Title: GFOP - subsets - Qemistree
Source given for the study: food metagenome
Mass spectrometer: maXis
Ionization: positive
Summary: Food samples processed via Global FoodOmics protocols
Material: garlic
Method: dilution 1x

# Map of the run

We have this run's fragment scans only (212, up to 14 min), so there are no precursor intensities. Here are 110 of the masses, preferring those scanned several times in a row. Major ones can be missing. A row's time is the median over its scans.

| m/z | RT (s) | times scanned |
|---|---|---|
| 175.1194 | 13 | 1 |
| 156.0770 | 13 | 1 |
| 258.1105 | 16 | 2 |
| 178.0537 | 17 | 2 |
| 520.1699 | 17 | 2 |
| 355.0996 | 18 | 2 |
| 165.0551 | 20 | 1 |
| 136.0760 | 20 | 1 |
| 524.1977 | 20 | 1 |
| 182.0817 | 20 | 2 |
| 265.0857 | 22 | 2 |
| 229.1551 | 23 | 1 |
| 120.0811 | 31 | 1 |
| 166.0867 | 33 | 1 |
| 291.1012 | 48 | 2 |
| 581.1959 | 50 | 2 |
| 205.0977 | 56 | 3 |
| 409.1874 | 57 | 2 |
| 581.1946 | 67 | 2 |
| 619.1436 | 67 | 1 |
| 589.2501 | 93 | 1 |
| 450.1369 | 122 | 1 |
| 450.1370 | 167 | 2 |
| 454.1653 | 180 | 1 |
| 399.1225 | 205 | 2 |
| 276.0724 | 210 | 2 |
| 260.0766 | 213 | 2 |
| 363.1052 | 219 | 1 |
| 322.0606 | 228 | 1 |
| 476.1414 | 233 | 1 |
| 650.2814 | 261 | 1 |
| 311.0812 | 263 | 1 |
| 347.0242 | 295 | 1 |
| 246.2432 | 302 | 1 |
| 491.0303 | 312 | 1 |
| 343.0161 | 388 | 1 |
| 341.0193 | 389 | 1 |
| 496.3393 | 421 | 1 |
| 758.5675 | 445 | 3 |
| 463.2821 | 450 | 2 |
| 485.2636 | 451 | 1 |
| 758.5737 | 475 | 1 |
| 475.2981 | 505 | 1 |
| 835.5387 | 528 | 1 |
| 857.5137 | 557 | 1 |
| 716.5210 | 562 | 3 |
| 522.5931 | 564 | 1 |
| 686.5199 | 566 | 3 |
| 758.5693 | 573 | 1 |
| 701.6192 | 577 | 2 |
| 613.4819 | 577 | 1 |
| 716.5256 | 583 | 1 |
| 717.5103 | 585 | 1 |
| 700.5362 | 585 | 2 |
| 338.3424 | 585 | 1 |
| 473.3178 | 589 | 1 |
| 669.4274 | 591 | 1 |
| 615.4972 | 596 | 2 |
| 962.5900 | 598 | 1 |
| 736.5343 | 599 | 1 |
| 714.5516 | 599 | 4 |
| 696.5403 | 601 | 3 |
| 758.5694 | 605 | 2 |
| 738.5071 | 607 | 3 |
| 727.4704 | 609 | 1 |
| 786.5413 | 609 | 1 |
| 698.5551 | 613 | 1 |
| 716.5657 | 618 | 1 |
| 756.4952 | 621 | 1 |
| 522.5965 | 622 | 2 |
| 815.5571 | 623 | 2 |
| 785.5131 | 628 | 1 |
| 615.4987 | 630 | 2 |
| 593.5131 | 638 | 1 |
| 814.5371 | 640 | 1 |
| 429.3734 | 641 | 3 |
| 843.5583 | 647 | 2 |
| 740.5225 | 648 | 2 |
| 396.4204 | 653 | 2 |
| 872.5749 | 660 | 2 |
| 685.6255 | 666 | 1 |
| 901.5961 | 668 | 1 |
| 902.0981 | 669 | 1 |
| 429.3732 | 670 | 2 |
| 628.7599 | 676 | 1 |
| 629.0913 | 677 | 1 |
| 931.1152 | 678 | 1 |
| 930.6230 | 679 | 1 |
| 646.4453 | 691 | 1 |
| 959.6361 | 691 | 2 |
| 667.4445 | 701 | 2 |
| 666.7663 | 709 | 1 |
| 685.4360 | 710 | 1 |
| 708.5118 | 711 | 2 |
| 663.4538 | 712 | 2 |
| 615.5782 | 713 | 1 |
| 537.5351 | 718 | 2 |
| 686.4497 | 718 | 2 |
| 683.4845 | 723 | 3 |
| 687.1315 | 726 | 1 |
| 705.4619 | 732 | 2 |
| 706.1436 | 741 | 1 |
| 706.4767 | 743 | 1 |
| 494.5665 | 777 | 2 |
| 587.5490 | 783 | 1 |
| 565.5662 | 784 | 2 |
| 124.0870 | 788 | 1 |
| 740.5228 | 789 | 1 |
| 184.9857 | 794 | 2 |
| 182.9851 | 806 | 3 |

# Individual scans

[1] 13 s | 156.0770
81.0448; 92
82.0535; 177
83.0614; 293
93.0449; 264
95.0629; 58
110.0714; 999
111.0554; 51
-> C6H9N3O2, seen as [M+H]+. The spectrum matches histidine, NC(Cc1cnc[nH]1)C(=O)O (MSI level 2). Belongs to Organic acids and derivatives / Carboxylic acids and derivatives.
Peak formulas, by exact mass:
81.0448 = C4H5N2+ (piece *Cc1cnc[nH]1)
83.0614 = C4H7N2+ (piece *Cc1cnc[nH]1)
93.0449 = C5H5N2+ (loss of CH5NO2)
110.0714 = C5H8N3+ histidine immonium
111.0554 = C5H7N2O+ (loss of CH3NO)

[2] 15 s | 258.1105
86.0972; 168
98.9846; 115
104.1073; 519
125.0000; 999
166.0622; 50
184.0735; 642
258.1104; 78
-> [M+H]+ of Glycero-3-phosphocholine (C8H20NO6P); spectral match. C[N+](C)(C)CCOP(=O)([O-])OCC(O)CO. (Lipids and lipid-like molecules / Glycerophospholipids).
Peak formulas, by exact mass:
86.0972 = C5H12N+
98.9846 = H4O4P+
104.1073 = C5H14NO+ choline
125.0000 = C2H6O4P+
166.0622 = C5H13NO3P+ (piece *P(=O)([O-])OCC[N+](C)(C)C)
184.0735 = C5H15NO4P+ phosphocholine head group
258.1104 = precursor

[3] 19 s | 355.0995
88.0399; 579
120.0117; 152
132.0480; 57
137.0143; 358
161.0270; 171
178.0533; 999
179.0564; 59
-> [2M+H]+ of C6H11NO3S; best candidate, uncertain: 2-amino-3-prop-2-enylsulfinylpropanoic acid, C=CC[S+]([O-])CC(N)C(=O)O. Confidence 0.54. Class: Carboxylic acids and derivatives. Another ion of the same compound would help confirm this.
Peak formulas, by exact mass:
88.0399 = C3H6NO2+
120.0117 = C3H6NO2S+
132.0480 = C5H10NOS+
161.0270 = C6H9O3S+
178.0533 = C6H12NO3S+

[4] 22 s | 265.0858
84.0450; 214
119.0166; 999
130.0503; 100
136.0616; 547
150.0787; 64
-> [M+H]+ of C9H16N2O5S; best candidate, uncertain: Glutamyl-S-methylcysteine, CSCC(NC(=O)CCC(N)C(=O)O)C(=O)O. Confidence 0.70. Class: Carboxylic acids and derivatives.
Ranked candidates for C9H16N2O5S [M+H]+:
Glutamyl-S-methylcysteine, CSCC(NC(=O)CCC(N)C(=O)O)C(=O)O (0.70)
something else (0.30)
Peak formulas, by exact mass:
84.0450 = C4H6NO+
119.0166 = C4H7O2S+
130.0503 = C5H8NO3+
136.0616 = C4H10NO4+

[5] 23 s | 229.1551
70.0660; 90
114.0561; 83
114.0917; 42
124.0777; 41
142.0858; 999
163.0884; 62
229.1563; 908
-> [M]+ of C11H21N2O3; best candidate, uncertain: Tmap, CC(C(=O)N1CCCC1C(=O)[O-])[N+](C)(C)C. Confidence 0.66.
Ranked candidates:
Tmap, CC(C(=O)N1CCCC1C(=O)[O-])[N+](C)(C)C as [M]+ (0.66)
C[N+](C)(C)CCC(=O)N1CCCC1C(=O)O as [M]+ (in silico) (0.03)
something else (0.31)
Peak formulas, by exact mass:
70.0660 = C4H8N+
114.0561 = C5H8NO2+
114.0917 = C6H12NO+
142.0858 = C7H12NO2+ (loss of C4H9NO)
229.1563 = precursor

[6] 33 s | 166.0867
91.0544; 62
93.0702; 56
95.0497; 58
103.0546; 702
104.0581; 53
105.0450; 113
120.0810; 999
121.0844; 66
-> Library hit: Phenylalanine; C9H11NO2; [M+H]+; NC(Cc1ccccc1)C(=O)O. Belongs to Organic acids and derivatives / Carboxylic acids and derivatives.
Peak formulas, by exact mass:
91.0544 = C7H7+ benzyl/tropylium
93.0702 = C7H9+ (piece *Cc1ccccc1)
95.0497 = C6H7O+ (loss of C3H5NO)
103.0546 = C8H7+ (loss of CH5NO2)
120.0810 = C8H10N+ phenylalanine immonium

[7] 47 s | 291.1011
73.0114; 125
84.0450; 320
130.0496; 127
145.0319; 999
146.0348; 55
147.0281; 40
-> Neutral formula C11H18N2O5S ([M+H]+); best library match Glutamyl-S-allylcysteine, SMILES C=CCSCC(NC(=O)CCC(N)C(=O)O)C(=O)O. (Organic acids and derivatives > Carboxylic acids and derivatives).
Peak formulas, by exact mass:
73.0114 = C3H5S+
84.0450 = C4H6NO+
130.0496 = C5H8NO3+ (piece *C(=O)CCC(N)C(=O)O)
145.0319 = C6H9O2S+ (piece *C(CSCC=C)C(=O)O)

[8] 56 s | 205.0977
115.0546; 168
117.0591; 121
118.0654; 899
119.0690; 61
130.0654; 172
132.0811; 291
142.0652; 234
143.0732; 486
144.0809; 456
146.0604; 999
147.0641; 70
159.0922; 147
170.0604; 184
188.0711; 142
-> Neutral formula C11H12N2O2 ([M+H]+); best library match Tryptophan, SMILES NC(Cc1c[nH]c2ccccc12)C(=O)O. No standard was run, so an isomer is possible. (Indoles and derivatives).
Peak formulas, by exact mass:
115.0546 = C9H7+ (loss of C2H6N2O2)
118.0654 = C8H8N+ (piece *c1c[nH]c2ccccc12)
130.0654 = C9H8N+ indolylmethyl (quinolinium)
132.0811 = C9H10N+ (piece *Cc1c[nH]c2ccccc12)
142.0652 = C10H8N+ (loss of CH5NO2)
143.0732 = C10H9N+•
144.0809 = C10H10N+ (loss of CH3NO2)
146.0604 = C9H8NO+ (loss of C2H5NO)
159.0922 = C10H11N2+ tryptophan immonium
170.0604 = C11H8NO+ (loss of H2O + NH3)
188.0711 = C11H10NO2+ (loss of NH3)

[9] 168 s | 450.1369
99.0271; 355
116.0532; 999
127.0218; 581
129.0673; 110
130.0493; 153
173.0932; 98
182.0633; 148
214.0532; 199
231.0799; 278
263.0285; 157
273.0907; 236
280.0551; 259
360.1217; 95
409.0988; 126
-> [M+H]+ of C17H27N3O7S2; a weak lead is CC=CSCC(NC(=O)CCC(N)C(=O)O)C(=O)NC(CS(=O)C=CC)C(=O)O or something close to it. Confidence 0.51. Class: Carboxylic acids and derivatives.
Peak formulas, by exact mass:
99.0271 = C5H7S+
116.0532 = C5H10NS+
127.0218 = C6H7OS+
130.0493 = C5H8NO3+
173.0932 = C7H13N2O3+
182.0633 = C9H12NOS+
214.0532 = C9H12NO3S+
263.0285 = C9H13NO4S2+•
273.0907 = C11H17N2O4S+
360.1217 = C14H22N3O6S+ (loss of C3H6OS)
409.0988 = C14H23N3O7S2+•

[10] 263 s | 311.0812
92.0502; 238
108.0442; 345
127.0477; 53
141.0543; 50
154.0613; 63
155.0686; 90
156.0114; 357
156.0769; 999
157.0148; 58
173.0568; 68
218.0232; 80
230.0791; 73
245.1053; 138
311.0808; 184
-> Likely Sulfadimethoxine, COc1cc(NS(=O)(=O)c2ccc(N)cc2)nc(OC)n1 (C12H14N4O4S, [M+H]+). Confidence 0.79. Class: Benzene and substituted derivatives.
Ranked candidates for C12H14N4O4S [M+H]+:
Sulfadimethoxine, COc1cc(NS(=O)(=O)c2ccc(N)cc2)nc(OC)n1 (0.79)
sulphamoprine, COc1cc(OC)nc(NS(=O)(=O)c2ccc(N)cc2)n1 (0.09)
Sulfadoxine, COc1ncnc(NS(=O)(=O)c2ccc(N)cc2)c1OC (0.05)
something else (0.07)
Peak formulas, by exact mass:
92.0502 = C6H6N+ (piece *c1ccc(N)cc1)
108.0442 = C6H6NO+
141.0543 = C7H9O3+
154.0613 = C6H8N3O2+ (piece *Nc1cc(OC)nc(OC)n1)
156.0114 = C6H6NO2S+ (piece *S(=O)(=O)c1ccc(N)cc1)
156.0769 = C6H10N3O2+ (piece *Nc1cc(OC)nc(OC)n1)
173.0568 = C6H9N2O4+
218.0232 = C6H8N3O4S+ (piece *S(=O)(=O)Nc1cc(OC)nc(OC)n1)
311.0808 = precursor

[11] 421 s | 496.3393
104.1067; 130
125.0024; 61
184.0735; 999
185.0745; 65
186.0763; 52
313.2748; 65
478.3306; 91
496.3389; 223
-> lysophosphatidylcholine; LPC 16:0; C24H50NO7P; [M+H]+.
Peak formulas, by exact mass:
104.1067 = C5H14NO+
184.0735 = C5H15NO4P+
313.2748 = C19H37O3+
478.3306 = C24H49NO6P+ (loss of H2O)
496.3389 = precursor

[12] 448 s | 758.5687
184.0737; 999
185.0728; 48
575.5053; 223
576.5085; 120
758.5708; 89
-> Level 3: PC 34:2 | C42H80NO8P | [M+H]+.
Peak formulas, by exact mass:
184.0737 = C5H15NO4P+
575.5053 = C37H67O4+
758.5708 = precursor

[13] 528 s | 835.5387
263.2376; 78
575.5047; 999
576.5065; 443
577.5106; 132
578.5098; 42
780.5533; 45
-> Tentatively the lipid PI 34:2 (C43H79O13P, [M+H]+). Confidence 0.64.
Peak formulas, by exact mass:
263.2376 = C18H31O+
575.5047 = C37H67O4+

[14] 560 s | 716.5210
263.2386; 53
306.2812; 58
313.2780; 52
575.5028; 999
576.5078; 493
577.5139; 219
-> [M+H]+ of PE 34:2, C39H74NO8P (rule-based lipid annotation). Sum composition; the individual chains are not resolved.
Peak formulas, by exact mass:
263.2386 = C18H31O+
306.2812 = C20H36NO+
575.5028 = C37H67O4+

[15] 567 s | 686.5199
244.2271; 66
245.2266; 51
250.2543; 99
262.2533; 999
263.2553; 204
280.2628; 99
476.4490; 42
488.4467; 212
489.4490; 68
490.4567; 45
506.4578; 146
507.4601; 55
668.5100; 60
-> Tentatively the lipid HexCer 32:2;O3 (C38H71NO9, [M+H]+). Confidence 0.62.
Peak formulas, by exact mass:
244.2271 = C14H30NO2+
245.2266 = C18H29+
250.2543 = C17H32N+
262.2533 = C18H32N+
280.2628 = C18H34NO+
476.4490 = C31H58NO2+
488.4467 = C32H58NO2+
506.4578 = C32H60NO3+
668.5100 = C38H70NO8+ (loss of H2O)

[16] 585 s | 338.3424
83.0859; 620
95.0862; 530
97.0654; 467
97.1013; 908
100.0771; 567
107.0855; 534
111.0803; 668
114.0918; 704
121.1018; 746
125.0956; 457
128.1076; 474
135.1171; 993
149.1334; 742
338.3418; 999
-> C22H43NO, seen as [M+H]+: FA 22:1 amide. Compound class: fatty acid amide.
Peak formulas, by exact mass:
83.0859 = C6H11+
95.0862 = C7H11+
97.0654 = C6H9O+
97.1013 = C7H13+
107.0855 = C8H11+
111.0803 = C7H11O+
114.0918 = C6H12NO+
121.1018 = C9H13+
125.0956 = C8H13O+
128.1076 = C7H14NO+
135.1171 = C10H15+
149.1334 = C11H17+
338.3418 = precursor

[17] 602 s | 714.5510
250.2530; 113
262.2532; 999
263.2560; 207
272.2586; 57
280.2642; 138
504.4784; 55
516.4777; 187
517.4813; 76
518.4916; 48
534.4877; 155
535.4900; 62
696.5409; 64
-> Tentatively the lipid HexCer 34:2;O3 (C40H75NO9, [M+H]+). Confidence 0.53.
Peak formulas, by exact mass:
250.2530 = C17H32N+
262.2532 = C18H32N+
272.2586 = C16H34NO2+
280.2642 = C18H34NO+
504.4784 = C33H62NO2+
516.4777 = C34H62NO2+
518.4916 = C34H64NO2+
534.4877 = C34H64NO3+
696.5409 = C40H74NO8+ (loss of H2O)

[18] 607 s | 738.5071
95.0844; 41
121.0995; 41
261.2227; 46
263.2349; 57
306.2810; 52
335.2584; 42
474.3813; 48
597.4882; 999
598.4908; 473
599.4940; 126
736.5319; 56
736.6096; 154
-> phosphatidylethanolamine; PE 36:5; C41H72NO8P; [M+H]+.
Peak formulas, by exact mass:
261.2227 = C18H29O+
306.2810 = C20H36NO+
335.2584 = C21H35O3+
597.4882 = C39H65O4+

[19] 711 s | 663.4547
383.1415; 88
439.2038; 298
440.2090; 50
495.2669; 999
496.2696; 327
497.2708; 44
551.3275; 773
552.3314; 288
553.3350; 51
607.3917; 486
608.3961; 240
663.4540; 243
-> Neutral formula C42H63O4P ([M+H]+); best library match Tris(2,4-di-tert-butylphenyl)phosphate, SMILES CC(C)(C)c1ccc(OP(=O)(Oc2ccc(C(C)(C)C)cc2C(C)(C)C)Oc2ccc(C(C)(C)C)cc2C(C)(C)C)c(C(C)(C)C)c1. Compound class: Organic acids and derivatives / Organic phosphoric acids and derivatives.
Peak formulas, by exact mass:
383.1415 = C22H24O4P+
439.2038 = C26H32O4P+
495.2669 = C30H40O4P+
551.3275 = C34H48O4P+
607.3917 = C38H56O4P+ (loss of C4H8)
663.4540 = precursor

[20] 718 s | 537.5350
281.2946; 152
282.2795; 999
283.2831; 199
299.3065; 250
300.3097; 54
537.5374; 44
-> [M+H]+ of C34H68N2O2; a weak lead is N-[2-(hexadecanoylamino)ethyl]hexadecanamide, CCCCCCCCCCCCCCCC(=O)NCCNC(=O)CCCCCCCCCCCCCCC or something close to it. Confidence 0.68. Class: Fatty Acyls.
Peak formulas, by exact mass:
281.2946 = C18H37N2+
282.2795 = C18H36NO+
299.3065 = C18H39N2O+
537.5374 = precursor

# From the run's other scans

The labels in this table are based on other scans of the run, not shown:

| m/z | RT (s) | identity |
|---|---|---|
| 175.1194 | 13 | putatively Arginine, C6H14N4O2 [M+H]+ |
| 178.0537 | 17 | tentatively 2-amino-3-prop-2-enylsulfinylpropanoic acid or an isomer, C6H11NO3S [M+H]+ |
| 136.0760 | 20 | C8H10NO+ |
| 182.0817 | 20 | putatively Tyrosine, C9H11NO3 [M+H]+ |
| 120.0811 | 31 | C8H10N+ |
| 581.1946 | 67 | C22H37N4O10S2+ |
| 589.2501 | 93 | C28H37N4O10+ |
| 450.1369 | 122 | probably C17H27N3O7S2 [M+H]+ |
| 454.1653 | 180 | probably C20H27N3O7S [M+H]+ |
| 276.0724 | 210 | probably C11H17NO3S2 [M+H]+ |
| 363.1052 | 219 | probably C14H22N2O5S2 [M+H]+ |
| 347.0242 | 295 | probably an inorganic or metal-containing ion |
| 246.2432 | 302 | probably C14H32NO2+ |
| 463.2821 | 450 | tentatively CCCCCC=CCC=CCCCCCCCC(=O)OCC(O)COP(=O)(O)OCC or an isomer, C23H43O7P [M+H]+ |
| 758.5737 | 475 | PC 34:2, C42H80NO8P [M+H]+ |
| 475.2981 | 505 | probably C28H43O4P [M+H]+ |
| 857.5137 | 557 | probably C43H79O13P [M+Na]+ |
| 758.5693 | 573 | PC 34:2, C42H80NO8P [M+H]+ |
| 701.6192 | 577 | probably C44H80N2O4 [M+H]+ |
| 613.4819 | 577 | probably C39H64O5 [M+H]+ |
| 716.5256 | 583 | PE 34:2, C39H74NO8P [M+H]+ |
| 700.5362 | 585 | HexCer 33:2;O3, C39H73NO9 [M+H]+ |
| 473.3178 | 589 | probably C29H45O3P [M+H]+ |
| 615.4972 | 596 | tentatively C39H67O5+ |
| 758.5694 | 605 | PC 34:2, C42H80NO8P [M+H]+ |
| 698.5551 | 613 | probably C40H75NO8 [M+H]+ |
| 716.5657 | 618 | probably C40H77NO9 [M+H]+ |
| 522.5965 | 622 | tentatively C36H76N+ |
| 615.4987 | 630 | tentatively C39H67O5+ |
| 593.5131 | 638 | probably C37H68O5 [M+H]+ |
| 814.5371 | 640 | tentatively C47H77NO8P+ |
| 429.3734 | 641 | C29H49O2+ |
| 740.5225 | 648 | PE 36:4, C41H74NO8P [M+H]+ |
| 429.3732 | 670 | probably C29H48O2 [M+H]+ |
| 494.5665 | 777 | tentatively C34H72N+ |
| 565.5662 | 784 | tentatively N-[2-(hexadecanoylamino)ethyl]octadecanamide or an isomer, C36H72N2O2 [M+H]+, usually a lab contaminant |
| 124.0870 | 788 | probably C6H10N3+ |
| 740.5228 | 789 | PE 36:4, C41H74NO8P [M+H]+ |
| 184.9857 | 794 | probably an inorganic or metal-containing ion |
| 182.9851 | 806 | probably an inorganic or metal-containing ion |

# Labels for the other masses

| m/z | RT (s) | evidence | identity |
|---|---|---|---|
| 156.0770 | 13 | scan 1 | putatively histidine, C6H9N3O2 [M+H]+ |
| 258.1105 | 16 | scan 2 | putatively Glycero-3-phosphocholine, C8H20NO6P [M+H]+ |
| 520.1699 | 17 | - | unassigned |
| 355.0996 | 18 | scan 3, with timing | probably [2M+H]+ of the molecule that gives 178.0537 (tentatively 2-amino-3-prop-2-enylsulfinylpropanoic acid or an isomer) |
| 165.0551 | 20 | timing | probably [M+H-NH3]+ of the molecule that gives 182.0817 (putatively Tyrosine) |
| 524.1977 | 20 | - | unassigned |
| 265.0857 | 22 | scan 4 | tentatively Glutamyl-S-methylcysteine, C9H16N2O5S [M+H]+ |
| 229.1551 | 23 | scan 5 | tentatively Tmap, C11H21N2O3 [M]+ |
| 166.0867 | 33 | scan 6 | putatively Phenylalanine, C9H11NO2 [M+H]+ |
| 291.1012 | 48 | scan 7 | putatively Glutamyl-S-allylcysteine, C11H18N2O5S [M+H]+ |
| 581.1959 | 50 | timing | probably [2M+H]+ of the molecule that gives 291.1012 (putatively Glutamyl-S-allylcysteine) |
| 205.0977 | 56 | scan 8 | putatively Tryptophan, C11H12N2O2 [M+H]+ |
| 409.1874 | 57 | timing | probably [2M+H]+ of the molecule that gives 205.0977 (putatively Tryptophan) |
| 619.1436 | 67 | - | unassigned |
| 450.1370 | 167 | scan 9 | tentatively CC=CSCC(NC(=O)CCC(N)C(=O)O)C(=O)NC(CS(=O)C=CC)C(=O)O or an isomer, C17H27N3O7S2 [M+H]+ |
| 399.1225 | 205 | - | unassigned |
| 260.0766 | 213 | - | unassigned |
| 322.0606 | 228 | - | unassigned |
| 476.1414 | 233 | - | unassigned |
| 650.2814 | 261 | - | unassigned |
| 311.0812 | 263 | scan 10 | likely Sulfadimethoxine, C12H14N4O4S [M+H]+, often an added standard |
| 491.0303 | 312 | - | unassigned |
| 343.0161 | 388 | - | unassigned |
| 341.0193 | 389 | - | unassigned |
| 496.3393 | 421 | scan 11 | LPC 16:0, C24H50NO7P [M+H]+ |
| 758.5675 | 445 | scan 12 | PC 34:2, C42H80NO8P [M+H]+ |
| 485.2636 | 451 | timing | probably [M+Na]+ of the molecule that gives 463.2821 (tentatively CCCCCC=CCC=CCCCCCCCC(=O)OCC(O)COP(=O)(O)OCC or an isomer) |
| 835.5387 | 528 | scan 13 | tentatively PI 34:2, C43H79O13P [M+H]+ |
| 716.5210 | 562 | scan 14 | PE 34:2, C39H74NO8P [M+H]+ |
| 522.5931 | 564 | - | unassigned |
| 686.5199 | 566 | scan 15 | tentatively HexCer 32:2;O3, C38H71NO9 [M+H]+ |
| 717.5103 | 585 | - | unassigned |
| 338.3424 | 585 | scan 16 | putatively FA 22:1 amide, C22H43NO [M+H]+, usually a lab contaminant |
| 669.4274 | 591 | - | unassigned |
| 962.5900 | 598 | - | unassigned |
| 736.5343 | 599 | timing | probably [M+Na]+ of the molecule that gives 714.5516 (tentatively HexCer 34:2;O3) |
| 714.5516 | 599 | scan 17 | tentatively HexCer 34:2;O3, C40H75NO9 [M+H]+ |
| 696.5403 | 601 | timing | probably [M+H-H2O]+ of the molecule that gives 714.5516 (tentatively HexCer 34:2;O3) |
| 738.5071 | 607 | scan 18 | PE 36:5, C41H72NO8P [M+H]+ |
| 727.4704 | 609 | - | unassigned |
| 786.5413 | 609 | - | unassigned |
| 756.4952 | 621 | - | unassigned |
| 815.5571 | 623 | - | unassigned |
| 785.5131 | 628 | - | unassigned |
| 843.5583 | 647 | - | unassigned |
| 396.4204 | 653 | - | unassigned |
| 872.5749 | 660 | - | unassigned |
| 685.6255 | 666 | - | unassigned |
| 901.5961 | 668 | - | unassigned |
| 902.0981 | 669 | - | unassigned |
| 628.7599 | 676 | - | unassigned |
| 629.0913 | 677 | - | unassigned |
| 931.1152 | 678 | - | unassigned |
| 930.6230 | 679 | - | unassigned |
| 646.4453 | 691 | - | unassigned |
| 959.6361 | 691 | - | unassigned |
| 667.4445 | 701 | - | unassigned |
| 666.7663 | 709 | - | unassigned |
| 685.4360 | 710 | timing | probably [M+Na]+ of the molecule that gives 663.4538 (putatively Tris(2,4-di-tert-butylphenyl)phosphate), usually a lab contaminant |
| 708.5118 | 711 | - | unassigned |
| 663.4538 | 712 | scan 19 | putatively Tris(2,4-di-tert-butylphenyl)phosphate, C42H63O4P [M+H]+, usually a lab contaminant |
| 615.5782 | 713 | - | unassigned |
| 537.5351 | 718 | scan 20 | tentatively N-[2-(hexadecanoylamino)ethyl]hexadecanamide or an isomer, C34H68N2O2 [M+H]+, usually a lab contaminant |
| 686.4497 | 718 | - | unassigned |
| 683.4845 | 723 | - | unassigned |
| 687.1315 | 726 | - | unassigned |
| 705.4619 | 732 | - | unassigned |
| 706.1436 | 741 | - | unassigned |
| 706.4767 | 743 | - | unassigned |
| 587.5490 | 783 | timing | probably [M+Na]+ of the molecule that gives 565.5662 (tentatively N-[2-(hexadecanoylamino)ethyl]octadecanamide or an isomer), usually a lab contaminant |

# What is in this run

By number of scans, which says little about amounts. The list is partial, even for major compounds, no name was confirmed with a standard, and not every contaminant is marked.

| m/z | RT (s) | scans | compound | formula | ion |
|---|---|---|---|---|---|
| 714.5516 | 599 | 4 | tentatively HexCer 34:2;O3 | C40H75NO9 | [M+H]+ |
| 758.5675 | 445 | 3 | PC 34:2 | C42H80NO8P | [M+H]+ |
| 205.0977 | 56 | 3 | putatively Tryptophan | C11H12N2O2 | [M+H]+ |
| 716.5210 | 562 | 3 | PE 34:2 | C39H74NO8P | [M+H]+ |
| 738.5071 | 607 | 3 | PE 36:5 | C41H72NO8P | [M+H]+ |
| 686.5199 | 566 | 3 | tentatively HexCer 32:2;O3 | C38H71NO9 | [M+H]+ |
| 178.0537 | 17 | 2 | tentatively 2-amino-3-prop-2-enylsulfinylpropanoic acid or an isomer | C6H11NO3S | [M+H]+ |
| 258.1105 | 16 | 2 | putatively Glycero-3-phosphocholine | C8H20NO6P | [M+H]+ |
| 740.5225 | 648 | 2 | PE 36:4 | C41H74NO8P | [M+H]+ |
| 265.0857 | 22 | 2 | tentatively Glutamyl-S-methylcysteine | C9H16N2O5S | [M+H]+ |
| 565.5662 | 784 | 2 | tentatively N-[2-(hexadecanoylamino)ethyl]octadecanamide or an isomer, usually a lab contaminant | C36H72N2O2 | [M+H]+ |
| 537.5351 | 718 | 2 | tentatively N-[2-(hexadecanoylamino)ethyl]hexadecanamide or an isomer, usually a lab contaminant | C34H68N2O2 | [M+H]+ |
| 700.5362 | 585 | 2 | HexCer 33:2;O3 | C39H73NO9 | [M+H]+ |
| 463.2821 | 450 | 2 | tentatively CCCCCC=CCC=CCCCCCCCC(=O)OCC(O)COP(=O)(O)OCC or an isomer | C23H43O7P | [M+H]+ |
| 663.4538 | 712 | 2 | putatively Tris(2,4-di-tert-butylphenyl)phosphate, usually a lab contaminant | C42H63O4P | [M+H]+ |
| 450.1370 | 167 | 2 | tentatively CC=CSCC(NC(=O)CCC(N)C(=O)O)C(=O)NC(CS(=O)C=CC)C(=O)O or an isomer | C17H27N3O7S2 | [M+H]+ |
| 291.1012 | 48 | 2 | putatively Glutamyl-S-allylcysteine | C11H18N2O5S | [M+H]+ |
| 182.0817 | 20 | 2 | putatively Tyrosine | C9H11NO3 | [M+H]+ |
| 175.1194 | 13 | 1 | putatively Arginine | C6H14N4O2 | [M+H]+ |
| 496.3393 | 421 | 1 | LPC 16:0 | C24H50NO7P | [M+H]+ |
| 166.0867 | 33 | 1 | putatively Phenylalanine | C9H11NO2 | [M+H]+ |
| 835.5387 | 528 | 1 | tentatively PI 34:2 | C43H79O13P | [M+H]+ |
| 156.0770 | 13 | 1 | putatively histidine | C6H9N3O2 | [M+H]+ |
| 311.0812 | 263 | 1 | likely Sulfadimethoxine, often an added standard | C12H14N4O4S | [M+H]+ |
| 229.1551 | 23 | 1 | tentatively Tmap | C11H21N2O3 | [M]+ |
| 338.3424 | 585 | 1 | putatively FA 22:1 amide, usually a lab contaminant | C22H43NO | [M+H]+ |